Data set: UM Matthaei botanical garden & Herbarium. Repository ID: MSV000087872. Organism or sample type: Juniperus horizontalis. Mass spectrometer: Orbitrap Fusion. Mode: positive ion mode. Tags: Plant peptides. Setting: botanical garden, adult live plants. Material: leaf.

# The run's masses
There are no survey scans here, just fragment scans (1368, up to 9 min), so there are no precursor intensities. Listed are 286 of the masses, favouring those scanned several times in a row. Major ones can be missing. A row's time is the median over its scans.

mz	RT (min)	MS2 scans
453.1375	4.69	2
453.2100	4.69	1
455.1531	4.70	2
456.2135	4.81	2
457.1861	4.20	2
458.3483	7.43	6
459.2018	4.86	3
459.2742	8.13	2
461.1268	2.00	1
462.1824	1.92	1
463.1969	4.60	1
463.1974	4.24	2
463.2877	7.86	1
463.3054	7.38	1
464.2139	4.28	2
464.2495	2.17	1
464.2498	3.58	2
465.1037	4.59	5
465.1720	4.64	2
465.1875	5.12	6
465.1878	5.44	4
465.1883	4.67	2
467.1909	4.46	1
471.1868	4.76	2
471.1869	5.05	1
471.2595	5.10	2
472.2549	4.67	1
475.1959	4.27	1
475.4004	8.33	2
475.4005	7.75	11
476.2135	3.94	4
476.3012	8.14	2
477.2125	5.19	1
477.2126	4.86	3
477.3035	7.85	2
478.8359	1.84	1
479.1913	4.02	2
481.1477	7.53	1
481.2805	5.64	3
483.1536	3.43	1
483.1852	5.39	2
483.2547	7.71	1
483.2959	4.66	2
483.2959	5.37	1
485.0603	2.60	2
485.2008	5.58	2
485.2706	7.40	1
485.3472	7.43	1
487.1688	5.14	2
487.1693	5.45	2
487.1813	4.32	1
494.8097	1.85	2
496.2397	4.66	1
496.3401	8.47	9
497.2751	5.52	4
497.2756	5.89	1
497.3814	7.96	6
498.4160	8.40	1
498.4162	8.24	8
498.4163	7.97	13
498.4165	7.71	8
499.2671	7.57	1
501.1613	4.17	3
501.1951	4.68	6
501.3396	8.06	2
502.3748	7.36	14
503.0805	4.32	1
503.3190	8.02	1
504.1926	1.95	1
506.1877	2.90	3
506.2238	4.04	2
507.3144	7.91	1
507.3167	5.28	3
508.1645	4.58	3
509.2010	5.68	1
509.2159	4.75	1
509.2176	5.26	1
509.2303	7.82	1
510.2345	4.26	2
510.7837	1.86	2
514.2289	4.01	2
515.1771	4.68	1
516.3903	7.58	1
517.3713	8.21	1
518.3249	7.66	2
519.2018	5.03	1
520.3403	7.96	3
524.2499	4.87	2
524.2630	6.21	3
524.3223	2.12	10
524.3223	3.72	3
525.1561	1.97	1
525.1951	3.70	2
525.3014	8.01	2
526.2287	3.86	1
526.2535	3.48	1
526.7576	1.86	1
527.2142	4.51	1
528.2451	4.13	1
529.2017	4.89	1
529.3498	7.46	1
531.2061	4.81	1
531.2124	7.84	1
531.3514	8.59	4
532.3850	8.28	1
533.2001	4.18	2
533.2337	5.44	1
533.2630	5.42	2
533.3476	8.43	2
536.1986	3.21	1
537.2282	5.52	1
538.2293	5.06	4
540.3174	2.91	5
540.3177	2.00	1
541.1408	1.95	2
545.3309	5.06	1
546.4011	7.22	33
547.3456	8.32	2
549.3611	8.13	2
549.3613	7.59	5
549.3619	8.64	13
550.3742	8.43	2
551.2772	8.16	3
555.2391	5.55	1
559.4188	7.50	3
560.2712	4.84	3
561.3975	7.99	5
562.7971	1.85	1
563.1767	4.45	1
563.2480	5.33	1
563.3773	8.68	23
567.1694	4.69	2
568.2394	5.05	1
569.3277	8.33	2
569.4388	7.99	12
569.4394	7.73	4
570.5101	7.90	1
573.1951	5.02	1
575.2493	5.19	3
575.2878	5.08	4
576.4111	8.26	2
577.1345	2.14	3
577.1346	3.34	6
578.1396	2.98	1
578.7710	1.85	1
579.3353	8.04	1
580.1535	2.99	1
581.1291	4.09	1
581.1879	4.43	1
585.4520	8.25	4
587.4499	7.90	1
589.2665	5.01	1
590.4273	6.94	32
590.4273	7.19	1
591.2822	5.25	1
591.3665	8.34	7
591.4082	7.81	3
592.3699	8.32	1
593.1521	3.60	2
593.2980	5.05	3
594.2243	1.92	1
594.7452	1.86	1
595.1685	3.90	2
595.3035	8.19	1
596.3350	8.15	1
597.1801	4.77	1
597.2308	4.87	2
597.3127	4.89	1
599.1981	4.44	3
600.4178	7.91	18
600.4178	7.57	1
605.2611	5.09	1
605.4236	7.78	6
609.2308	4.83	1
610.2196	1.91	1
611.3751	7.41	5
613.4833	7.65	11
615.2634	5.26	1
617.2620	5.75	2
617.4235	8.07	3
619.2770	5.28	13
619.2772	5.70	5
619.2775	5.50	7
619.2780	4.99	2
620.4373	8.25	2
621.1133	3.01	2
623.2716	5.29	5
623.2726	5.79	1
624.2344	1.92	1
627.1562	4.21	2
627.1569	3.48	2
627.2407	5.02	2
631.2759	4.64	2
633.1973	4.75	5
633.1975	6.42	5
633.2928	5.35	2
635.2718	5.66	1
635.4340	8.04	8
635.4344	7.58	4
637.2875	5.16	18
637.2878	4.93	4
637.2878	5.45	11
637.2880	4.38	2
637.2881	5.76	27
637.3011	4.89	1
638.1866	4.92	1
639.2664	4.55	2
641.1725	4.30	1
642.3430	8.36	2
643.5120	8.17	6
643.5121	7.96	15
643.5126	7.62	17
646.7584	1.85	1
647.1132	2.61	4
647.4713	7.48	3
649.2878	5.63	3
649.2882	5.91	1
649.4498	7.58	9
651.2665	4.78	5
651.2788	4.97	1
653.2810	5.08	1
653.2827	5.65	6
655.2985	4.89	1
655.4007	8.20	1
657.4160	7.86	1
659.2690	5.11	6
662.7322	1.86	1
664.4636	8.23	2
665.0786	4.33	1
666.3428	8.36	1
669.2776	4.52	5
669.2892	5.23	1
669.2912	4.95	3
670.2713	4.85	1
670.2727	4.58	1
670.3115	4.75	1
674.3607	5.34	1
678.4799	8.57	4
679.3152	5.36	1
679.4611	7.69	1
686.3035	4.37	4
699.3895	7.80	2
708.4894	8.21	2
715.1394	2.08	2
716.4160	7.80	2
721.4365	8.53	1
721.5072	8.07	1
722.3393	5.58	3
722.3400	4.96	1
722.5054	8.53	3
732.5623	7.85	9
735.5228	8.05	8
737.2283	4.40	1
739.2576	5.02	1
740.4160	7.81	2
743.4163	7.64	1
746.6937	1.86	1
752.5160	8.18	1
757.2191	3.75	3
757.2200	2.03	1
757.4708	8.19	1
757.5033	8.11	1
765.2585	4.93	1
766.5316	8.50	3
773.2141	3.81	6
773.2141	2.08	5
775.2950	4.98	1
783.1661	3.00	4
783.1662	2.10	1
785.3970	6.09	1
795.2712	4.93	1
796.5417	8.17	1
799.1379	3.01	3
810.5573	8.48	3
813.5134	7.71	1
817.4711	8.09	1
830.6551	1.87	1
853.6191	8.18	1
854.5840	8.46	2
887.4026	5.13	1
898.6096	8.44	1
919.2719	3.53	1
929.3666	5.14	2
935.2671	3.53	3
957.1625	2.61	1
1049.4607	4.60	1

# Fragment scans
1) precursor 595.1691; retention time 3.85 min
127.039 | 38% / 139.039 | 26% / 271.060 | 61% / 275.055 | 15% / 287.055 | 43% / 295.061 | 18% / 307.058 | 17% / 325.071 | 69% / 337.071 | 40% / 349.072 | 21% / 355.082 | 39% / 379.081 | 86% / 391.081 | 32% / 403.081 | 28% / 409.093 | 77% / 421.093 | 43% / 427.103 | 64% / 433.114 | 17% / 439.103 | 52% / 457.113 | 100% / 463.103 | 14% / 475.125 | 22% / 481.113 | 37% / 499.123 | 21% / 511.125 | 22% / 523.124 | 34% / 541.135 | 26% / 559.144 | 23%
Level 3: C27H30O15 | [M+H]+ | Vicenin 2 or isomer | C(O)C1OC(c2c(O)c(C3OC(CO)C(O)C(O)C3O)c(O)c3c(=O)cc(-c4ccc(O)cc4)oc23)C(O)C(O)C1O.
Annotated peaks: m/z 287.055 C15H11O6+; m/z 295.061 C17H11O5+; m/z 325.071 C18H13O6+; m/z 337.071 C19H13O6+; m/z 355.082 C19H15O7+; m/z 427.103 C22H19O9+ (loss of C5H12O6); m/z 457.113 C23H21O10+ (loss of C4H10O5); m/z 463.103 C25H19O9+; m/z 481.113 C25H21O10+; m/z 499.123 C25H23O11+; m/z 511.125 C26H23O11+; m/z 523.124 C27H23O11+; m/z 541.135 C27H25O12+ (loss of 3 H2O); m/z 559.144 C27H27O13+ (loss of 2 H2O)

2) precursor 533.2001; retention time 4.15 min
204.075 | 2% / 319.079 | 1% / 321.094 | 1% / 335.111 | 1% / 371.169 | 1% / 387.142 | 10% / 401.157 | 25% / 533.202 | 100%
[M+Na]+ of C25H34O11; a weak lead is COc1cc(CCCO)ccc1OC(CO)C(O)c1ccc(OC2OCC(O)C(O)C2O)c(OC)c1 or something close to it. (p = 0.51).
Ranked candidates for C25H34O11 [M+Na]+: COc1cc(CCCO)ccc1OC(CO)C(O)c1ccc(OC2OCC(O)C(O)C2O)c(OC)c1 0.37; not listed 0.63
Annotated peaks: m/z 387.142 C19H24NaO7+ (loss of C6H10O4); m/z 401.157 C20H26NaO7+ (loss of C5H8O4); m/z 533.202 C25H34NaO11+ precursor

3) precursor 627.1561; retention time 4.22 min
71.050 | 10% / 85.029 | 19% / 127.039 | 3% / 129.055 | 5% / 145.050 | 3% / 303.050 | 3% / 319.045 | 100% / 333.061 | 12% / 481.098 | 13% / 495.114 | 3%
Formula C27H30O17, ion [M+H]+. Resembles myricetin-3-rutinoside (CC1OC(OCC2OC(Oc3c(-c4cc(O)c(O)c(O)c4)oc4cc(O)cc(O)c4c3=O)C(O)C(O)C2O)C(O)C(O)C1O) but not peak for peak; possibly an isomer.
Annotated peaks: m/z 71.050 C4H7O+; m/z 85.029 C4H5O2+; m/z 129.055 C6H9O3+; m/z 319.045 C15H11O8+; m/z 481.098 C21H21O13+ (loss of C6H10O4)

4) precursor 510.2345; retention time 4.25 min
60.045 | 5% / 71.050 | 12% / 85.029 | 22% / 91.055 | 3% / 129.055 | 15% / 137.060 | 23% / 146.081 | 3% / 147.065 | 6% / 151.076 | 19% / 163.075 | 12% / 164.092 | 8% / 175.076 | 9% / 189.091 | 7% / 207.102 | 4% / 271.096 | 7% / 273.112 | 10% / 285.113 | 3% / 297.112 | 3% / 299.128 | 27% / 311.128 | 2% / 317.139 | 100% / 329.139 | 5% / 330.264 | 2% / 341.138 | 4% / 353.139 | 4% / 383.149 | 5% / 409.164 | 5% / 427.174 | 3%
[M+NH4]+ of C25H32O10. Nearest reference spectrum Massonianoside B, COc1cc(C2Oc3c(O)cc(CCCO)cc3C2CO)ccc1OC1OC(C)C(O)C(O)C1O; the fit is partial, so an isomer is as likely.
Annotated peaks: m/z 71.050 C4H7O+; m/z 85.029 C4H5O2+; m/z 129.055 C6H9O3+; m/z 137.060 C8H9O2+; m/z 146.081 C6H12NO3+; m/z 147.065 C6H11O4+; m/z 151.076 C9H11O2+; m/z 163.075 C10H11O2+; m/z 164.092 C6H14NO4+; m/z 175.076 C11H11O2+; m/z 189.091 C12H13O2+; m/z 271.096 C16H15O4+; m/z 273.112 C16H17O4+; m/z 285.113 C17H17O4+; m/z 299.128 C18H19O4+; m/z 317.139 C18H21O5+ (loss of C7H15NO5)

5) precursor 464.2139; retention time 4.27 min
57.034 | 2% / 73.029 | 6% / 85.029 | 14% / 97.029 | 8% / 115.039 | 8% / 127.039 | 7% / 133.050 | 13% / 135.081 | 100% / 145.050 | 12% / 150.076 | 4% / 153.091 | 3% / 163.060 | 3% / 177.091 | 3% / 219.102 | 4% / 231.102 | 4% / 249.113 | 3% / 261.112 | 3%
[M+NH4]+ of C20H30O11; a weak lead is COc1ccc(CCOC2OC(COC3OC(CO)C(O)C3O)C(O)C(O)C2O)cc1 or something close to it. (p = 0.51).
Ranked candidates for C20H30O11 [M+NH4]+: COc1ccc(CCOC2OC(COC3OC(CO)C(O)C3O)C(O)C(O)C2O)cc1 0.36; COc1ccc(CCOC2OC(COC3OCC(O)C(O)C3O)C(O)C(O)C2O)cc1 0.04; not listed 0.60
Annotated peaks: m/z 73.029 C3H5O2+; m/z 85.029 C4H5O2+; m/z 97.029 C5H5O2+; m/z 115.039 C5H7O3+; m/z 127.039 C6H7O3+; m/z 133.050 C5H9O4+; m/z 135.081 C9H11O+; m/z 145.050 C6H9O4+; m/z 219.102 C13H15O3+

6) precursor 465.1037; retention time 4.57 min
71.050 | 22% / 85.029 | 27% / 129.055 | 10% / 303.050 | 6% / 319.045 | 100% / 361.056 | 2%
Putatively Myricitrin (C21H20O12, [M+H]+): CC1OC(Oc2c(-c3cc(O)c(O)c(O)c3)oc3cc(O)cc(O)c3c2=O)C(O)C(O)C1O Regioisomers cannot be ruled out by MS2.
Annotated peaks: m/z 71.050 C4H7O+; m/z 85.029 C4H5O2+; m/z 129.055 C6H9O3+; m/z 319.045 C15H11O8+ (loss of C6H10O4); m/z 361.056 C17H13O9+ (loss of C4H8O3)

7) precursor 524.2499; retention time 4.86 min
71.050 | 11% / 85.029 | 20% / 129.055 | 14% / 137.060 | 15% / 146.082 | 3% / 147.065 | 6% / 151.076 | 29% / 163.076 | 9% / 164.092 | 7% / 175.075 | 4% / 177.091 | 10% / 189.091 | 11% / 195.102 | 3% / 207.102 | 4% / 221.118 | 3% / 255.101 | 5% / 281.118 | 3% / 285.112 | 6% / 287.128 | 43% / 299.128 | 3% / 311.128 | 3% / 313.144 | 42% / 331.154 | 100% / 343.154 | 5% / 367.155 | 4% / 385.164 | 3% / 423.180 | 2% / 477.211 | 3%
[M+NH4]+ of C26H34O10. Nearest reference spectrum Icariside E4, COc1cc(C2Oc3c(OC)cc(CCCO)cc3C2CO)ccc1OC1OC(C)C(O)C(O)C1O; the fit is partial, so an isomer is as likely.
Annotated peaks: m/z 71.050 C4H7O+; m/z 85.029 C4H5O2+; m/z 129.055 C6H9O3+; m/z 137.060 C8H9O2+; m/z 147.065 C6H11O4+; m/z 151.076 C9H11O2+; m/z 163.076 C10H11O2+; m/z 164.092 C6H14NO4+; m/z 175.075 C11H11O2+; m/z 177.091 C11H13O2+; m/z 195.102 C11H15O3+; m/z 207.102 C12H15O3+; m/z 221.118 C13H17O3+; m/z 287.128 C17H19O4+; m/z 313.144 C19H21O4+; m/z 331.154 C19H23O5+ (loss of C7H15NO5); m/z 343.154 C20H23O5+ (loss of C6H15NO5); m/z 423.180 C25H27O6+; m/z 477.211 C25H33O9+ (loss of CH5NO)

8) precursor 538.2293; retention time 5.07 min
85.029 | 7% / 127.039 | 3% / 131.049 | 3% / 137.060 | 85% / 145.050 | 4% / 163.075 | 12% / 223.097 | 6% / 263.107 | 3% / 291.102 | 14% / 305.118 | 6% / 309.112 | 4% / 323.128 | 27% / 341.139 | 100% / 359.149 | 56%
[M+NH4]+ of C26H32O11; a weak lead is Matairesinoside, COc1cc(CC2COC(=O)C2Cc2ccc(OC3OC(CO)C(O)C(O)C3O)c(OC)c2)ccc1O or something close to it. (p = 0.53). Likely class: Lignan glycosides.
Annotated peaks: m/z 85.029 C4H5O2+; m/z 137.060 C8H9O2+; m/z 145.050 C6H9O4+; m/z 163.075 C10H11O2+; m/z 223.097 C12H15O4+; m/z 291.102 C19H15O3+; m/z 341.139 C20H21O5+ (loss of C6H15NO6); m/z 359.149 C20H23O6+ (loss of C6H13NO5)

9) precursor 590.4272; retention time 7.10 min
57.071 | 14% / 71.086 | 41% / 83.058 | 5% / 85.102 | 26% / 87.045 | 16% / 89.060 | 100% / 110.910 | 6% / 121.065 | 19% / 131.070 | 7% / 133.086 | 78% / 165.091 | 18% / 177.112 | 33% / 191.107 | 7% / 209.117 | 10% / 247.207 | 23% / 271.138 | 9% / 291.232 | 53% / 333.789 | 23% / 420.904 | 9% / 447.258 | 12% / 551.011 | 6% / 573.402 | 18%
[M+NH4]+ of C31H56O9; a weak lead is CCCCCCCCCc1ccc(OCCOCCOCCOCCOCCOCCOCCOCCO)cc1 or something close to it. (p = 0.53).
Ranked candidates for C31H56O9 [M+NH4]+: CCCCCCCCCc1ccc(OCCOCCOCCOCCOCCOCCOCCOCCO)cc1 0.42; CCCCCCC(C)(C)c1ccc(OCCOCCOCCOCCOCCOCCOCCOCCO)cc1 0.07; CCC(C)CCC(CC)c1ccc(OCCOCCOCCOCCOCCOCCOCCOCCO)cc1 0.03; not listed 0.48
Annotated peaks: m/z 57.071 C4H9+; m/z 71.086 C5H11+; m/z 85.102 C6H13+; m/z 87.045 C4H7O2+; m/z 121.065 C8H9O+; m/z 131.070 C6H11O3+; m/z 165.091 C10H13O2+; m/z 191.107 C12H15O2+; m/z 209.117 C12H17O3+; m/z 247.207 C17H27O+; m/z 291.232 C19H31O2+; m/z 447.258 C22H39O9+ (loss of C9H21N); m/z 573.402 C31H57O9+ (loss of NH3)

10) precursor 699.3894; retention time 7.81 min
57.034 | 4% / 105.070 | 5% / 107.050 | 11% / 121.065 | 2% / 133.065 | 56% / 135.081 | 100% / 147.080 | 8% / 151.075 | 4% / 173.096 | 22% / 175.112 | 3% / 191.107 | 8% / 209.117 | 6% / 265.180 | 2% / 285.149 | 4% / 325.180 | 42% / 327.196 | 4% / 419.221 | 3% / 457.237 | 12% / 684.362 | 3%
[M+H]+ of C43H54O8; a weak lead is CCCCOCC(O)COc1ccc(C(C)(C)c2ccc(OCC(O)COc3ccc(C(C)(C)c4ccc(OCC5CO5)cc4)cc3)cc2)cc1 or something close to it. (p = 0.52). Likely class: Benzene and substituted derivatives.
Ranked candidates for C43H54O8 [M+H]+: CCCCOCC(O)COc1ccc(C(C)(C)c2ccc(OCC(O)COc3ccc(C(C)(C)c4ccc(OCC5CO5)cc4)cc3)cc2)cc1 0.40; CC(C)COCC(O)COc1ccc(C(C)(C)c2ccc(OCC(O)COc3ccc(C(C)(C)c4ccc(OCC5CO5)cc4)cc3)cc2)cc1 0.12; not listed 0.48
Annotated peaks: m/z 105.070 C8H9+; m/z 107.050 C7H7O+; m/z 133.065 C9H9O+; m/z 135.081 C9H11O+; m/z 147.080 C10H11O+; m/z 173.096 C12H13O+; m/z 191.107 C12H15O2+; m/z 209.117 C12H17O3+; m/z 285.149 C18H21O3+; m/z 325.180 C21H25O3+; m/z 327.196 C21H27O3+; m/z 457.237 C30H33O4+

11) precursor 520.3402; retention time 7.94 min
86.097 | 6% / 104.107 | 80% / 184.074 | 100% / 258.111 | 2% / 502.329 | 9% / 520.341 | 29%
LPC 18:2, C26H50NO7P, [M+H]+; lysophosphatidylcholine by its class-specific fragments. Double-bond position and branching are not determined.
Annotated peaks: m/z 86.097 C5H12N+; m/z 104.107 C5H14NO+; m/z 184.074 C5H15NO4P+; m/z 502.329 C26H49NO6P+ (loss of H2O); m/z 520.341 C26H51NO7P+ precursor

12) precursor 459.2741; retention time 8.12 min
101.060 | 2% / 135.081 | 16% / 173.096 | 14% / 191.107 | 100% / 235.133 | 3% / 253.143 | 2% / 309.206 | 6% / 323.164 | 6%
[M+H]+ of C27H38O6, probably CCCCOCCOCC(O)COc1ccc(C(C)(C)c2ccc(OCC3CO3)cc2)cc1. (p = 0.71).
Ranked candidates for C27H38O6 [M+H]+: CCCCOCCOCC(O)COc1ccc(C(C)(C)c2ccc(OCC3CO3)cc2)cc1 0.71; not listed 0.29
Annotated peaks: m/z 135.081 C9H11O+; m/z 173.096 C12H13O+; m/z 191.107 C12H15O2+ (*C(C)(C)c1ccc(OCC2CO2)cc1); m/z 309.206 C18H29O4+ (*C(C)(C)c1ccc(OCC(O)COCCOCCCC)cc1)

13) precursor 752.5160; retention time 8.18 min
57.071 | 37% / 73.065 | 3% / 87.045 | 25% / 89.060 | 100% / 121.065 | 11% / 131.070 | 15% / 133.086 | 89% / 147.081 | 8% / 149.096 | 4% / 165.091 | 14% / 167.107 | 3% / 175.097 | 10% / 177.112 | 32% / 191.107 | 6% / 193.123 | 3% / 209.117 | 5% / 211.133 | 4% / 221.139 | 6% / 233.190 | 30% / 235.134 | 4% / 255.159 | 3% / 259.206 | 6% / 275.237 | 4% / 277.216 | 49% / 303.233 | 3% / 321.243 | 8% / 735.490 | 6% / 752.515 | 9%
[M+NH4]+ of C38H70O13, probably CC(C)(C)CC(C)(C)c1ccc(OCCOCCOCCOCCOCCOCCOCCOCCOCCOCCOCCOCCO)cc1. (p = 0.73).
Ranked candidates for C38H70O13 [M+NH4]+: CC(C)(C)CC(C)(C)c1ccc(OCCOCCOCCOCCOCCOCCOCCOCCOCCOCCOCCOCCO)cc1 0.73; CCCCCCCCc1ccc(OCCOCCOCCOCCOCCOCCOCCOCCOCCOCCOCCOCCO)cc1 0.04; not listed 0.23
Annotated peaks: m/z 57.071 C4H9+ (*C(C)(C)C); m/z 87.045 C4H7O2+; m/z 89.060 C4H9O2+ (*CCOCCO); m/z 121.065 C8H9O+; m/z 131.070 C6H11O3+; m/z 133.086 C6H13O3+ (*CCOCCOCCO); m/z 147.081 C10H11O+; m/z 165.091 C10H13O2+; m/z 175.097 C8H15O4+; m/z 177.112 C8H17O4+ (*CCOCCOCCOCCO); m/z 191.107 C12H15O2+; m/z 209.117 C12H17O3+; m/z 221.139 C10H21O5+ (*CCOCCOCCOCCOCCO); m/z 233.190 C16H25O+ (*CCOc1ccc(C(C)(C)CC(C)(C)C)cc1); m/z 259.206 C18H27O+; m/z 277.216 C18H29O2+ (*CCOCCOc1ccc(C(C)(C)CC(C)(C)C)cc1); m/z 321.243 C20H33O3+ (*CCOCCOCCOc1ccc(C(C)(C)CC(C)(C)C)cc1); m/z 735.490 C38H71O13+ (loss of NH3); m/z 752.515 C38H74NO13+ precursor

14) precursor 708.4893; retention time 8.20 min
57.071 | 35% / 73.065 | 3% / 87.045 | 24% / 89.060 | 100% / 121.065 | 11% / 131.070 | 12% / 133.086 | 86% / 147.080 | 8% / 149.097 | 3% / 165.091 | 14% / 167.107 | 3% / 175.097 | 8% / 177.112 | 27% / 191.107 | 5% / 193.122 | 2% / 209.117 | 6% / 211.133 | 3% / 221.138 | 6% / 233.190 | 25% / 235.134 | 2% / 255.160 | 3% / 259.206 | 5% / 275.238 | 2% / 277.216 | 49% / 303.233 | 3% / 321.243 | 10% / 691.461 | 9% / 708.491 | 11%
[M+NH4]+ of C36H66O12; best candidate, uncertain: Octoxynol-11, CC(C)(C)CC(C)(C)c1ccc(OCCOCCOCCOCCOCCOCCOCCOCCOCCOCCOCCO)cc1. (p = 0.65).
Ranked candidates for C36H66O12 [M+NH4]+: Octoxynol-11, CC(C)(C)CC(C)(C)c1ccc(OCCOCCOCCOCCOCCOCCOCCOCCOCCOCCOCCO)cc1 0.65; CCCCCCCCc1ccc(OCCOCCOCCOCCOCCOCCOCCOCCOCCOCCOCCO)cc1 0.03; not listed 0.32
Annotated peaks: m/z 57.071 C4H9+; m/z 87.045 C4H7O2+; m/z 89.060 C4H9O2+; m/z 121.065 C8H9O+; m/z 131.070 C6H11O3+; m/z 133.086 C6H13O3+; m/z 147.080 C10H11O+; m/z 165.091 C10H13O2+; m/z 175.097 C8H15O4+; m/z 177.112 C8H17O4+; m/z 191.107 C12H15O2+; m/z 209.117 C12H17O3+; m/z 221.138 C10H21O5+; m/z 233.190 C16H25O+; m/z 259.206 C18H27O+; m/z 277.216 C18H29O2+; m/z 321.243 C20H33O3+; m/z 691.461 C36H67O12+ (loss of NH3); m/z 708.491 C36H70NO12+ precursor

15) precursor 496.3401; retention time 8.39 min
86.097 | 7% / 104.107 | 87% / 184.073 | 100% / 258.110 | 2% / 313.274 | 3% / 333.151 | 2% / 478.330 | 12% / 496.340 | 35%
LPC 16:0, C24H50NO7P, [M+H]+; lysophosphatidylcholine by its class-specific fragments. The spectrum gives chain length, not branching or attachment site.
Annotated peaks: m/z 86.097 C5H12N+; m/z 104.107 C5H14NO+; m/z 184.073 C5H15NO4P+; m/z 478.330 C24H49NO6P+ (loss of H2O); m/z 496.340 C24H51NO7P+ precursor

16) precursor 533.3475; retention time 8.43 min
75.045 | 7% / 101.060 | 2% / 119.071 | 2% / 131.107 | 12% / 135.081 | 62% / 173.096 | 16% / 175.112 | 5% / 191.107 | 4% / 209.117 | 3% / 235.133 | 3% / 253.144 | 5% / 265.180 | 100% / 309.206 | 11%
[M+H]+ of C31H48O7, probably CCCCOCCOCC(O)COc1ccc(C(C)(C)c2ccc(OCC(O)COCCCC)cc2)cc1. (p = 0.74).
Ranked candidates for C31H48O7 [M+H]+: CCCCOCCOCC(O)COc1ccc(C(C)(C)c2ccc(OCC(O)COCCCC)cc2)cc1 0.74; not listed 0.26
Annotated peaks: m/z 75.045 C3H7O2+; m/z 131.107 C7H15O2+; m/z 135.081 C9H11O+; m/z 173.096 C12H13O+; m/z 175.112 C12H15O+; m/z 191.107 C12H15O2+; m/z 253.144 C14H21O4+; m/z 265.180 C16H25O3+ (*C(C)(C)c1ccc(OCC(O)COCCCC)cc1); m/z 309.206 C18H29O4+ (*C(C)(C)c1ccc(OCC(O)COCCOCCCC)cc1)

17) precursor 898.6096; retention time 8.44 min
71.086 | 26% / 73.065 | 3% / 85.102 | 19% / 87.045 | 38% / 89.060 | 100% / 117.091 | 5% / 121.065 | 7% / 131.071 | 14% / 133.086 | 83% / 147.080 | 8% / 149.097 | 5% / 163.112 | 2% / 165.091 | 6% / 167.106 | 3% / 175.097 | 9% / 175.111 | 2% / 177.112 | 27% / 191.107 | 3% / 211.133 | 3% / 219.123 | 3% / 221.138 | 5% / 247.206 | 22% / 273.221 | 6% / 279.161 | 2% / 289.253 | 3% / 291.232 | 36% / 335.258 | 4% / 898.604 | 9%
[M+NH4]+ of C45H84O16; a weak lead is CCCCCCCCCc1ccc(OCCOCCOCCOCCOCCOCCOCCOCCOCCOCCOCCOCCOCCOCCOCCO)cc1 or something close to it. (p = 0.52).
Ranked candidates for C45H84O16 [M+NH4]+: CCCCCCCCCc1ccc(OCCOCCOCCOCCOCCOCCOCCOCCOCCOCCOCCOCCOCCOCCOCCO)cc1 0.39; CCC(C)CCC(CC)c1ccc(OCCOCCOCCOCCOCCOCCOCCOCCOCCOCCOCCOCCOCCOCCOCCO)cc1 0.04; not listed 0.57
Annotated peaks: m/z 71.086 C5H11+; m/z 85.102 C6H13+; m/z 87.045 C4H7O2+; m/z 89.060 C4H9O2+; m/z 117.091 C6H13O2+; m/z 121.065 C8H9O+; m/z 131.071 C6H11O3+; m/z 133.086 C6H13O3+; m/z 147.080 C10H11O+; m/z 149.097 C10H13O+; m/z 165.091 C10H13O2+; m/z 175.097 C8H15O4+; m/z 177.112 C8H17O4+; m/z 221.138 C10H21O5+; m/z 247.206 C17H27O+; m/z 273.221 C19H29O+; m/z 291.232 C19H31O2+; m/z 898.604 C45H88NO16+ precursor

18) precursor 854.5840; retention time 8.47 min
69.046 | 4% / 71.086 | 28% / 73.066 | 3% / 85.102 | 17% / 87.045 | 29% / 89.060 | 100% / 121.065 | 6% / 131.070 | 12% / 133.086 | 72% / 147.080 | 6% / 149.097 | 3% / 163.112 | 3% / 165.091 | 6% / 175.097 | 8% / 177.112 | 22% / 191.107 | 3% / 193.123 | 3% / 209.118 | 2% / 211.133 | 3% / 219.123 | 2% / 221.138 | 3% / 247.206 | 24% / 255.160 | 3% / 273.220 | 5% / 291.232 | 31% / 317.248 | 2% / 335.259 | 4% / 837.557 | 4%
[M+NH4]+ of C43H80O15; a weak lead is CCCCCCCCCc1ccc(OCCOCCOCCOCCOCCOCCOCCOCCOCCOCCOCCOCCOCCOCCO)cc1 or something close to it. (p = 0.52). Likely class: Phenol ethers.
Ranked candidates for C43H80O15 [M+NH4]+: CCCCCCCCCc1ccc(OCCOCCOCCOCCOCCOCCOCCOCCOCCOCCOCCOCCOCCOCCO)cc1 0.33; CCC(C)CCC(CC)c1ccc(OCCOCCOCCOCCOCCOCCOCCOCCOCCOCCOCCOCCOCCOCCO)cc1 0.06; CCCCCCC(C)(C)c1ccc(OCCOCCOCCOCCOCCOCCOCCOCCOCCOCCOCCOCCOCCOCCO)cc1 0.04; not listed 0.57
Annotated peaks: m/z 71.086 C5H11+; m/z 85.102 C6H13+; m/z 87.045 C4H7O2+; m/z 89.060 C4H9O2+; m/z 121.065 C8H9O+; m/z 131.070 C6H11O3+; m/z 133.086 C6H13O3+; m/z 147.080 C10H11O+; m/z 165.091 C10H13O2+; m/z 175.097 C8H15O4+; m/z 177.112 C8H17O4+; m/z 247.206 C17H27O+; m/z 291.232 C19H31O2+; m/z 837.557 C43H81O15+ (loss of NH3)

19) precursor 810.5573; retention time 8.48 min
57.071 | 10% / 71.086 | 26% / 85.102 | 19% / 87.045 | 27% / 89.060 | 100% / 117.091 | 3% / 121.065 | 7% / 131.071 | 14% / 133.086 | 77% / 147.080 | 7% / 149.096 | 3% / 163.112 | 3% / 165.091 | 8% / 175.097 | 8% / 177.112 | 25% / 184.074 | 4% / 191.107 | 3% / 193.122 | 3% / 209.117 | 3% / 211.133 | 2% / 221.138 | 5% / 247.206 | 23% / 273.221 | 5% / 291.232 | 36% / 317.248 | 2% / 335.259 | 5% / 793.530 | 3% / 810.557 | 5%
[M+NH4]+ of C41H76O14; a weak lead is CCCCCCCCCc1ccc(OCCOCCOCCOCCOCCOCCOCCOCCOCCOCCOCCOCCOCCO)cc1 or something close to it. (p = 0.52).
Ranked candidates for C41H76O14 [M+NH4]+: CCCCCCCCCc1ccc(OCCOCCOCCOCCOCCOCCOCCOCCOCCOCCOCCOCCOCCO)cc1 0.23; CCCCCCC(C)(C)c1ccc(OCCOCCOCCOCCOCCOCCOCCOCCOCCOCCOCCOCCOCCO)cc1 0.05; CCC(C)CCC(CC)c1ccc(OCCOCCOCCOCCOCCOCCOCCOCCOCCOCCOCCOCCOCCO)cc1 0.05; CCCCCC(C)(CC)c1ccc(OCCOCCOCCOCCOCCOCCOCCOCCOCCOCCOCCOCCOCCO)cc1 0.03; not listed 0.64
Annotated peaks: m/z 57.071 C4H9+; m/z 71.086 C5H11+; m/z 85.102 C6H13+; m/z 87.045 C4H7O2+; m/z 89.060 C4H9O2+; m/z 121.065 C8H9O+; m/z 131.071 C6H11O3+; m/z 133.086 C6H13O3+; m/z 147.080 C10H11O+; m/z 165.091 C10H13O2+; m/z 175.097 C8H15O4+; m/z 177.112 C8H17O4+; m/z 221.138 C10H21O5+; m/z 247.206 C17H27O+; m/z 273.221 C19H29O+; m/z 291.232 C19H31O2+; m/z 335.259 C21H35O3+; m/z 810.557 C41H80NO14+ precursor

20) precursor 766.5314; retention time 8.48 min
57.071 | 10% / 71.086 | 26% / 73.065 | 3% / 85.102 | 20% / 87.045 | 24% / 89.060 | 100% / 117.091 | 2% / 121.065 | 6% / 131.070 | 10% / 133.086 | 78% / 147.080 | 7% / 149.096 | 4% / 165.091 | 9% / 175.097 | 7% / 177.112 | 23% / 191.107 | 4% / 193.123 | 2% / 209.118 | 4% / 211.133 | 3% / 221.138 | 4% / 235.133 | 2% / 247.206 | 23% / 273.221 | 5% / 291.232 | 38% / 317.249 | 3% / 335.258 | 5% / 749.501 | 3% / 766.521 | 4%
[M+NH4]+ of C39H72O13; a weak lead is CCCCCCCCCc1ccc(OCCOCCOCCOCCOCCOCCOCCOCCOCCOCCOCCOCCO)cc1 or something close to it. (p = 0.52).
Ranked candidates for C39H72O13 [M+NH4]+: CCCCCCCCCc1ccc(OCCOCCOCCOCCOCCOCCOCCOCCOCCOCCOCCOCCO)cc1 0.33; CCCCCCC(C)(C)c1ccc(OCCOCCOCCOCCOCCOCCOCCOCCOCCOCCOCCOCCO)cc1 0.04; not listed 0.63
Annotated peaks: m/z 57.071 C4H9+; m/z 71.086 C5H11+; m/z 85.102 C6H13+; m/z 87.045 C4H7O2+; m/z 89.060 C4H9O2+; m/z 121.065 C8H9O+; m/z 131.070 C6H11O3+; m/z 133.086 C6H13O3+; m/z 147.080 C10H11O+; m/z 165.091 C10H13O2+; m/z 175.097 C8H15O4+; m/z 177.112 C8H17O4+; m/z 247.206 C17H27O+; m/z 273.221 C19H29O+; m/z 291.232 C19H31O2+; m/z 335.258 C21H35O3+

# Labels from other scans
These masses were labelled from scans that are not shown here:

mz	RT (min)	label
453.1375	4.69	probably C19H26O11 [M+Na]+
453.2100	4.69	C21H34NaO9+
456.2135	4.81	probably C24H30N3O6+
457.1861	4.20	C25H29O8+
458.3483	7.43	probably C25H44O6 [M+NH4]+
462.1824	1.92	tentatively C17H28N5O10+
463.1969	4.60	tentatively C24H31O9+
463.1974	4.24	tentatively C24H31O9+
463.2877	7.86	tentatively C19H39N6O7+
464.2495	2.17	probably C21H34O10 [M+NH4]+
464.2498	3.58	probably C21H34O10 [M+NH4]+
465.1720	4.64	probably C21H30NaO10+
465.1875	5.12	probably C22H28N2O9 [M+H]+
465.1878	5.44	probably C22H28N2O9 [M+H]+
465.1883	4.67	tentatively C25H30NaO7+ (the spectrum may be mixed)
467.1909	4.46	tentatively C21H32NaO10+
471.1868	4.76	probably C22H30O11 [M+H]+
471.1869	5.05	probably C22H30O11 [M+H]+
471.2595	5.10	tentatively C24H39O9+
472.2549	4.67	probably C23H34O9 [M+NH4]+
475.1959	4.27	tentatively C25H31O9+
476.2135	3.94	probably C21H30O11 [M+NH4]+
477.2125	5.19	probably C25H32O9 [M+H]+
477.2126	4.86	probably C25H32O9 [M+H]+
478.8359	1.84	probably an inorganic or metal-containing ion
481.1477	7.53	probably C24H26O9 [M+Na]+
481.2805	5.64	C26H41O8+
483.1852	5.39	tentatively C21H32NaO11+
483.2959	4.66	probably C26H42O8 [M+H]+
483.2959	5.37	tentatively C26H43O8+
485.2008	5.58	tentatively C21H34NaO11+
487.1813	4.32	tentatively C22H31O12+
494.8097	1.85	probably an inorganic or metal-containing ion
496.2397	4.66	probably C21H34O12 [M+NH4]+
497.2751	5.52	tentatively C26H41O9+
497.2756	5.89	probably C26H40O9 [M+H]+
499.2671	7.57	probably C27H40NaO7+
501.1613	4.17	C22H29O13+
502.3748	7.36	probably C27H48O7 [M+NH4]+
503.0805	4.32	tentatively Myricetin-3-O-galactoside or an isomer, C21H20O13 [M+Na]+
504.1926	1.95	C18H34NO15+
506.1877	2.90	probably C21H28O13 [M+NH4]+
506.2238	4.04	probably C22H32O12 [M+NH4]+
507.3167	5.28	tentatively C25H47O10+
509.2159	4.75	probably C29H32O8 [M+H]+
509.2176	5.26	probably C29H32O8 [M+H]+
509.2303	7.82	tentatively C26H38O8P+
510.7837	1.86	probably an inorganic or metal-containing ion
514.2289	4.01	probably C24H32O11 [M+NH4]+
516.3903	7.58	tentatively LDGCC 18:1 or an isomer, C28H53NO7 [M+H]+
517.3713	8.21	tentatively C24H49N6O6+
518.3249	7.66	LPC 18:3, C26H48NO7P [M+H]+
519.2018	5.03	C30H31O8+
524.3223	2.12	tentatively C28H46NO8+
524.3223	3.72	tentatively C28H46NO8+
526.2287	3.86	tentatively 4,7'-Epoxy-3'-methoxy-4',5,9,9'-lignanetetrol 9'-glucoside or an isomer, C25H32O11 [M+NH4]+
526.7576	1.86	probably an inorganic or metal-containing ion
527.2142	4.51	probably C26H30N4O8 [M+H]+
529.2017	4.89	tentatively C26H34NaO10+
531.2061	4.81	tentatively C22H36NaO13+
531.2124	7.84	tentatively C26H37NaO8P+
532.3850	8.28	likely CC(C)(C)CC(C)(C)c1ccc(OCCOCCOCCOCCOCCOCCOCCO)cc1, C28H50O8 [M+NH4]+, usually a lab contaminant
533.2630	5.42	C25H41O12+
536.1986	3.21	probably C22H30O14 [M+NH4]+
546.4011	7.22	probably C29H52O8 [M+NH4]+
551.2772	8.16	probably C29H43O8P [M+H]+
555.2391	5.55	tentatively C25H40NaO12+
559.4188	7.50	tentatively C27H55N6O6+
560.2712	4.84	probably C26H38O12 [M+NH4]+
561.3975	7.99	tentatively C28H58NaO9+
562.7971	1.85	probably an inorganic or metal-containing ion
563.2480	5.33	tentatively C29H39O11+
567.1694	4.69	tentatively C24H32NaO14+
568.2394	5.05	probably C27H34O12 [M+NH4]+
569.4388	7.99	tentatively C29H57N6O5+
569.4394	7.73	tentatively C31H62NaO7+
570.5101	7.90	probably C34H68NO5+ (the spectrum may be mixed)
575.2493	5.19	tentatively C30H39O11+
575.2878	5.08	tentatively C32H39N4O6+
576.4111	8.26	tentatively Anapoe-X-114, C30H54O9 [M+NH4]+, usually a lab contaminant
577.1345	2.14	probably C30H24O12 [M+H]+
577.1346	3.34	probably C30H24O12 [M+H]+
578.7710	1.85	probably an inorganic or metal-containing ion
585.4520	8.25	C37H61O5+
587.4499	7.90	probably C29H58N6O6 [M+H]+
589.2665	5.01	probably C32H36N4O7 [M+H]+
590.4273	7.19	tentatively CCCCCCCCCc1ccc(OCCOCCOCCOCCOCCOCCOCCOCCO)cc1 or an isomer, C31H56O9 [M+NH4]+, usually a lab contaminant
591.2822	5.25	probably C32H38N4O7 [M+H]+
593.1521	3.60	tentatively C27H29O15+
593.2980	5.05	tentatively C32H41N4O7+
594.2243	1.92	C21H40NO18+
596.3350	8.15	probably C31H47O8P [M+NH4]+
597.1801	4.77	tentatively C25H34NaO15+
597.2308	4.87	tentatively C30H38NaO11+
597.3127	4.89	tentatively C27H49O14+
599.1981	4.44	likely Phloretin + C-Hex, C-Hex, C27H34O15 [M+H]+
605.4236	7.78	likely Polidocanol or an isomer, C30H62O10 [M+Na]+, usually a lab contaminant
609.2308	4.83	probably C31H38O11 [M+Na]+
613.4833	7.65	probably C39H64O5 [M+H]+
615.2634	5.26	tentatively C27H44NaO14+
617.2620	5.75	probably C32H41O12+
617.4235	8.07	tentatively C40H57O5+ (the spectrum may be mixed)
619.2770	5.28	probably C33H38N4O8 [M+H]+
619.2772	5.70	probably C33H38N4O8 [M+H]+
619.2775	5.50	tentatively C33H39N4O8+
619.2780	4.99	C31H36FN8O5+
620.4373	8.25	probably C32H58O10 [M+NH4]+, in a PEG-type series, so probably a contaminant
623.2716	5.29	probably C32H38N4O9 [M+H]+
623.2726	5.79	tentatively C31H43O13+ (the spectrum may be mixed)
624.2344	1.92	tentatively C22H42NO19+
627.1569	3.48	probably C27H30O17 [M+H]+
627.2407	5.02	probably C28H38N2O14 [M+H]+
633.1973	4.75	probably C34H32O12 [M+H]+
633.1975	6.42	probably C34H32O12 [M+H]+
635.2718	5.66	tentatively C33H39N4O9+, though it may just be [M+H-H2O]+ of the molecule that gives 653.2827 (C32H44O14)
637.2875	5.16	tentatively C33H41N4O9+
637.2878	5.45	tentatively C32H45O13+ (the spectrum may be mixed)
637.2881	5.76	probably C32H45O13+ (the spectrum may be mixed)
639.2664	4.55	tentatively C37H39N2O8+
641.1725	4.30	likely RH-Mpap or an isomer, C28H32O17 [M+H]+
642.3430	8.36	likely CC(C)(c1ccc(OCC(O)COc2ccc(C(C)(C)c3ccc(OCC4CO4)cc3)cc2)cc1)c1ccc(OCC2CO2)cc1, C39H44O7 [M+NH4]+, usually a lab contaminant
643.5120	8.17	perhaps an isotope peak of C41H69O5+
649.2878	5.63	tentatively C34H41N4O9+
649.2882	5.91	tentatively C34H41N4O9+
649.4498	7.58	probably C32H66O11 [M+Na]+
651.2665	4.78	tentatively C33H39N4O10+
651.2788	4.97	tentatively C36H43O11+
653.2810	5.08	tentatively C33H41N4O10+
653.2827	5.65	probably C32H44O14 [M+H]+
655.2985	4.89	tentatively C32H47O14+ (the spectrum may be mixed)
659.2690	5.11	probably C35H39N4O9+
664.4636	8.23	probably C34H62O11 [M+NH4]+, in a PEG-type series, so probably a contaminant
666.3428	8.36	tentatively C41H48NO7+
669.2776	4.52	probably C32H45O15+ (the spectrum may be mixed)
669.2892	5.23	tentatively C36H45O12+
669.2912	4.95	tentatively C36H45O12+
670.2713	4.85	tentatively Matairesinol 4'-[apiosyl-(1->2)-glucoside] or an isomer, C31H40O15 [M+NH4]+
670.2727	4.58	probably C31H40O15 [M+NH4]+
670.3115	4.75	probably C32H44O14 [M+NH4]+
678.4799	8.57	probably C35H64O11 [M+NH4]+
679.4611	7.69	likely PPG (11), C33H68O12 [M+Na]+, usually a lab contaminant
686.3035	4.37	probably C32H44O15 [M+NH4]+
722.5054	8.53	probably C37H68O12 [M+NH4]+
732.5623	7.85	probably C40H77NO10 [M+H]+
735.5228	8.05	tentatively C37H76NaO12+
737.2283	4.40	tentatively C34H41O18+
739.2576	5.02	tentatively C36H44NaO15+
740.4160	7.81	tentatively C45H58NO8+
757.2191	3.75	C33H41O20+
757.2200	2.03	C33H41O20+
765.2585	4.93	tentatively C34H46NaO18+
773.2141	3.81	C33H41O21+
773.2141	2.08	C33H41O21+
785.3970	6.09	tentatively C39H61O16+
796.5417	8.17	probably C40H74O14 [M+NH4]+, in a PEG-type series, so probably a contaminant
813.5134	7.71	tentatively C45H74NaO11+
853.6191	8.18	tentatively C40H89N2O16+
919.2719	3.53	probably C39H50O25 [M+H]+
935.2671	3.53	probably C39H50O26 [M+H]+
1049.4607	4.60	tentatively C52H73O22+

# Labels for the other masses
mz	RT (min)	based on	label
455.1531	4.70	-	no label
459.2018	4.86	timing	probably [M+H-H2O]+ of the molecule that gives 477.2126 (C25H32O9)
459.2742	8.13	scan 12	likely CCCCOCCOCC(O)COc1ccc(C(C)(C)c2ccc(OCC3CO3)cc2)cc1, C27H38O6 [M+H]+, usually a lab contaminant
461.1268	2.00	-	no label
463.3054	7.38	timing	probably [M+Na]+ of the molecule that gives 458.3483 (C25H44O6)
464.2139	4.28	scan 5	tentatively COc1ccc(CCOC2OC(COC3OC(CO)C(O)C3O)C(O)C(O)C2O)cc1 or an isomer, C20H30O11 [M+NH4]+
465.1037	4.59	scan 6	putatively Myricitrin or an isomer, C21H20O12 [M+H]+
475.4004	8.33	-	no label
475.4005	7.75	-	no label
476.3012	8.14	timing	probably [M+NH4]+ of the molecule that gives 459.2742 (C27H38O6), usually a lab contaminant
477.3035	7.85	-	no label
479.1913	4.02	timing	probably [M+H-H2O]+ of the molecule that gives 514.2289 (C24H32O11)
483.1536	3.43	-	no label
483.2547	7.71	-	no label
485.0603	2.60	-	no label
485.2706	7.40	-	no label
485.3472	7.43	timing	probably [M+H]+ of the molecule that gives 502.3748 (C27H48O7)
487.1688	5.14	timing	probably [M+Na]+ of the molecule that gives 465.1875 (C22H28N2O9)
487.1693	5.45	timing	probably [M+Na]+ of the molecule that gives 465.1878 (C22H28N2O9)
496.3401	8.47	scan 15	LPC 16:0, C24H50NO7P [M+H]+
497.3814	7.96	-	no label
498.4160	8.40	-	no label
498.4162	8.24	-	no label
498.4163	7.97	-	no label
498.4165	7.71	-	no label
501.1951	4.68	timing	probably [M+Na]+ of the molecule that gives 496.2397 (C21H34O12)
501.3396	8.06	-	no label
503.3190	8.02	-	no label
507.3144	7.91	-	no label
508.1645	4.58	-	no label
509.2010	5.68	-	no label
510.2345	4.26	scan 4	tentatively Massonianoside B or an isomer, C25H32O10 [M+NH4]+
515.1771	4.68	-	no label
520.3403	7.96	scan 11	LPC 18:2, C26H50NO7P [M+H]+
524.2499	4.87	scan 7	tentatively Icariside E4 or an isomer, C26H34O10 [M+NH4]+
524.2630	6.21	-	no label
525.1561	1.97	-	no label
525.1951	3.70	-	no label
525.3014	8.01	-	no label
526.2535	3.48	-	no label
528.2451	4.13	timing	probably [M+NH4]+ of the molecule that gives 533.2001 (C25H34O11)
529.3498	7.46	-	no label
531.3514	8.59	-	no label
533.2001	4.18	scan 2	tentatively COc1cc(CCCO)ccc1OC(CO)C(O)c1ccc(OC2OCC(O)C(O)C2O)c(OC)c1 or an isomer, C25H34O11 [M+Na]+
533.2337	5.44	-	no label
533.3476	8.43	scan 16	likely CCCCOCCOCC(O)COc1ccc(C(C)(C)c2ccc(OCC(O)COCCCC)cc2)cc1, C31H48O7 [M+H]+, usually a lab contaminant
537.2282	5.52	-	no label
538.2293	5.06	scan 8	tentatively Matairesinoside or an isomer, C26H32O11 [M+NH4]+
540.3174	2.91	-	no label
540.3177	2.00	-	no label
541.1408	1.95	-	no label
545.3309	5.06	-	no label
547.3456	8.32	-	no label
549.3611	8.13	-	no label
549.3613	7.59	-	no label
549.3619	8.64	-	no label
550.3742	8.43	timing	probably [M+NH4]+ of the molecule that gives 533.3476 (C31H48O7), usually a lab contaminant
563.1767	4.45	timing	probably [M+H-2H2O]+ of the molecule that gives 599.1981 (likely Phloretin + C-Hex, C-Hex)
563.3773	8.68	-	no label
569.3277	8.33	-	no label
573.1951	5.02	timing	probably [M+Na]+ of the molecule that gives 568.2394 (C27H34O12)
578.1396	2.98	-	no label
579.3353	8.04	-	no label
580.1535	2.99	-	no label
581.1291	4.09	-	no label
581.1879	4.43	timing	probably [M+H-H2O]+ of the molecule that gives 599.1981 (likely Phloretin + C-Hex, C-Hex)
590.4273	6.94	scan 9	tentatively CCCCCCCCCc1ccc(OCCOCCOCCOCCOCCOCCOCCOCCO)cc1 or an isomer, C31H56O9 [M+NH4]+, usually a lab contaminant
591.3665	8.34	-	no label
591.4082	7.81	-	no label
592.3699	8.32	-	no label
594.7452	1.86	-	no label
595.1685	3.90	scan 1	tentatively Vicenin 2 or an isomer, C27H30O15 [M+H]+
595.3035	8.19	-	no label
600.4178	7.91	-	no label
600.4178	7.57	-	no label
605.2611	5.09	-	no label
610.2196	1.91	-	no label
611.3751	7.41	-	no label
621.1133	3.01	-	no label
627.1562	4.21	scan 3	tentatively myricetin-3-rutinoside or an isomer, C27H30O17 [M+H]+
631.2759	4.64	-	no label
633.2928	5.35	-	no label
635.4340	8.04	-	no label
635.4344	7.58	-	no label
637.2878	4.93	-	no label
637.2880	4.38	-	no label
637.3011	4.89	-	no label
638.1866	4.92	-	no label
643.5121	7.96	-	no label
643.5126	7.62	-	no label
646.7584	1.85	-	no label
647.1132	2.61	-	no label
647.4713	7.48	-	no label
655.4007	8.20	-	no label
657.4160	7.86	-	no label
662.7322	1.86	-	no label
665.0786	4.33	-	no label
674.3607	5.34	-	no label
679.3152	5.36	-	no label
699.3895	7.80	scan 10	tentatively CCCCOCC(O)COc1ccc(C(C)(C)c2ccc(OCC(O)COc3ccc(C(C)(C)c4ccc(OCC5CO5)cc4)cc3)cc2)cc1 or an isomer, C43H54O8 [M+H]+
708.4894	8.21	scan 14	tentatively Octoxynol-11, C36H66O12 [M+NH4]+, usually a lab contaminant
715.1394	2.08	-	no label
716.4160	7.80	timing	probably [M+NH4]+ of the molecule that gives 699.3895 (C43H54O8)
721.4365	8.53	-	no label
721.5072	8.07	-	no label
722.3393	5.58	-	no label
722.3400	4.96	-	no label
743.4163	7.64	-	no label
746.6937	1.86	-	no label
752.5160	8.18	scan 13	likely CC(C)(C)CC(C)(C)c1ccc(OCCOCCOCCOCCOCCOCCOCCOCCOCCOCCOCCOCCO)cc1, C38H70O13 [M+NH4]+, usually a lab contaminant
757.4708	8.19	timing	probably [M+Na]+ of the molecule that gives 752.5160 (C38H70O13), usually a lab contaminant
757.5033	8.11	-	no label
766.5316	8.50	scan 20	tentatively CCCCCCCCCc1ccc(OCCOCCOCCOCCOCCOCCOCCOCCOCCOCCOCCOCCO)cc1 or an isomer, C39H72O13 [M+NH4]+, usually a lab contaminant
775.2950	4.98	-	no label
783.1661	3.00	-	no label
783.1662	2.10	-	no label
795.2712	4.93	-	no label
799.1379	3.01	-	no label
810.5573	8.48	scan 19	tentatively CCCCCCCCCc1ccc(OCCOCCOCCOCCOCCOCCOCCOCCOCCOCCOCCOCCOCCO)cc1 or an isomer, C41H76O14 [M+NH4]+, usually a lab contaminant
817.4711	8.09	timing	probably [M+K]+ of the molecule that gives 796.5417 (C40H74O14), in a PEG-type series, so probably a contaminant
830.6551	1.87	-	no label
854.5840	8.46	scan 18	tentatively CCCCCCCCCc1ccc(OCCOCCOCCOCCOCCOCCOCCOCCOCCOCCOCCOCCOCCOCCO)cc1 or an isomer, C43H80O15 [M+NH4]+, usually a lab contaminant
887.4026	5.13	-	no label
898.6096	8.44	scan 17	tentatively CCCCCCCCCc1ccc(OCCOCCOCCOCCOCCOCCOCCOCCOCCOCCOCCOCCOCCOCCOCCO)cc1 or an isomer, C45H84O16 [M+NH4]+, usually a lab contaminant
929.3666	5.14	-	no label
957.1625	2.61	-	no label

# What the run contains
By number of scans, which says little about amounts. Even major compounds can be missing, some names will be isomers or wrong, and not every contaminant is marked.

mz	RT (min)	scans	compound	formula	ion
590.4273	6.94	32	tentatively CCCCCCCCCc1ccc(OCCOCCOCCOCCOCCOCCOCCOCCO)cc1 or an isomer, usually a lab contaminant	C31H56O9	[M+NH4]+
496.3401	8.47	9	LPC 16:0	C24H50NO7P	[M+H]+
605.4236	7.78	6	likely Polidocanol or an isomer, usually a lab contaminant	C30H62O10	[M+Na]+
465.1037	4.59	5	putatively Myricitrin or an isomer	C21H20O12	[M+H]+
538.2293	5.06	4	tentatively Matairesinoside or an isomer	C26H32O11	[M+NH4]+
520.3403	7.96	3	LPC 18:2	C26H50NO7P	[M+H]+
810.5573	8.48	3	tentatively CCCCCCCCCc1ccc(OCCOCCOCCOCCOCCOCCOCCOCCOCCOCCOCCOCCOCCO)cc1 or an isomer, usually a lab contaminant	C41H76O14	[M+NH4]+
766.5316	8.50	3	tentatively CCCCCCCCCc1ccc(OCCOCCOCCOCCOCCOCCOCCOCCOCCOCCOCCOCCO)cc1 or an isomer, usually a lab contaminant	C39H72O13	[M+NH4]+
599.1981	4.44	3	likely Phloretin + C-Hex, C-Hex	C27H34O15	[M+H]+
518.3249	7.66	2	LPC 18:3	C26H48NO7P	[M+H]+
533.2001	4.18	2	tentatively COc1cc(CCCO)ccc1OC(CO)C(O)c1ccc(OC2OCC(O)C(O)C2O)c(OC)c1 or an isomer	C25H34O11	[M+Na]+
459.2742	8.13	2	likely CCCCOCCOCC(O)COc1ccc(C(C)(C)c2ccc(OCC3CO3)cc2)cc1, usually a lab contaminant	C27H38O6	[M+H]+
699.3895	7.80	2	tentatively CCCCOCC(O)COc1ccc(C(C)(C)c2ccc(OCC(O)COc3ccc(C(C)(C)c4ccc(OCC5CO5)cc4)cc3)cc2)cc1 or an isomer	C43H54O8	[M+H]+
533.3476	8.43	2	likely CCCCOCCOCC(O)COc1ccc(C(C)(C)c2ccc(OCC(O)COCCCC)cc2)cc1, usually a lab contaminant	C31H48O7	[M+H]+
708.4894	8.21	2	tentatively Octoxynol-11, usually a lab contaminant	C36H66O12	[M+NH4]+
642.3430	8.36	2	likely CC(C)(c1ccc(OCC(O)COc2ccc(C(C)(C)c3ccc(OCC4CO4)cc3)cc2)cc1)c1ccc(OCC2CO2)cc1, usually a lab contaminant	C39H44O7	[M+NH4]+
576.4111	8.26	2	tentatively Anapoe-X-114, usually a lab contaminant	C30H54O9	[M+NH4]+
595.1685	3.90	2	tentatively Vicenin 2 or an isomer	C27H30O15	[M+H]+
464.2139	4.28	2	tentatively COc1ccc(CCOC2OC(COC3OC(CO)C(O)C3O)C(O)C(O)C2O)cc1 or an isomer	C20H30O11	[M+NH4]+
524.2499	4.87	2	tentatively Icariside E4 or an isomer	C26H34O10	[M+NH4]+
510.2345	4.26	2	tentatively Massonianoside B or an isomer	C25H32O10	[M+NH4]+
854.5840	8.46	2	tentatively CCCCCCCCCc1ccc(OCCOCCOCCOCCOCCOCCOCCOCCOCCOCCOCCOCCOCCOCCO)cc1 or an isomer, usually a lab contaminant	C43H80O15	[M+NH4]+
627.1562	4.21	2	tentatively myricetin-3-rutinoside or an isomer	C27H30O17	[M+H]+
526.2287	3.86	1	tentatively 4,7'-Epoxy-3'-methoxy-4',5,9,9'-lignanetetrol 9'-glucoside or an isomer	C25H32O11	[M+NH4]+
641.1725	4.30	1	likely RH-Mpap or an isomer	C28H32O17	[M+H]+
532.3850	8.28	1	likely CC(C)(C)CC(C)(C)c1ccc(OCCOCCOCCOCCOCCOCCOCCO)cc1, usually a lab contaminant	C28H50O8	[M+NH4]+
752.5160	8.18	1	likely CC(C)(C)CC(C)(C)c1ccc(OCCOCCOCCOCCOCCOCCOCCOCCOCCOCCOCCOCCO)cc1, usually a lab contaminant	C38H70O13	[M+NH4]+
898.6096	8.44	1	tentatively CCCCCCCCCc1ccc(OCCOCCOCCOCCOCCOCCOCCOCCOCCOCCOCCOCCOCCOCCOCCO)cc1 or an isomer, usually a lab contaminant	C45H84O16	[M+NH4]+
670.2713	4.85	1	tentatively Matairesinol 4'-[apiosyl-(1->2)-glucoside] or an isomer	C31H40O15	[M+NH4]+
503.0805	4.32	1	tentatively Myricetin-3-O-galactoside or an isomer	C21H20O13	[M+Na]+
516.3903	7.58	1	tentatively LDGCC 18:1 or an isomer	C28H53NO7	[M+H]+
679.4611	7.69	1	likely PPG (11), usually a lab contaminant	C33H68O12	[M+Na]+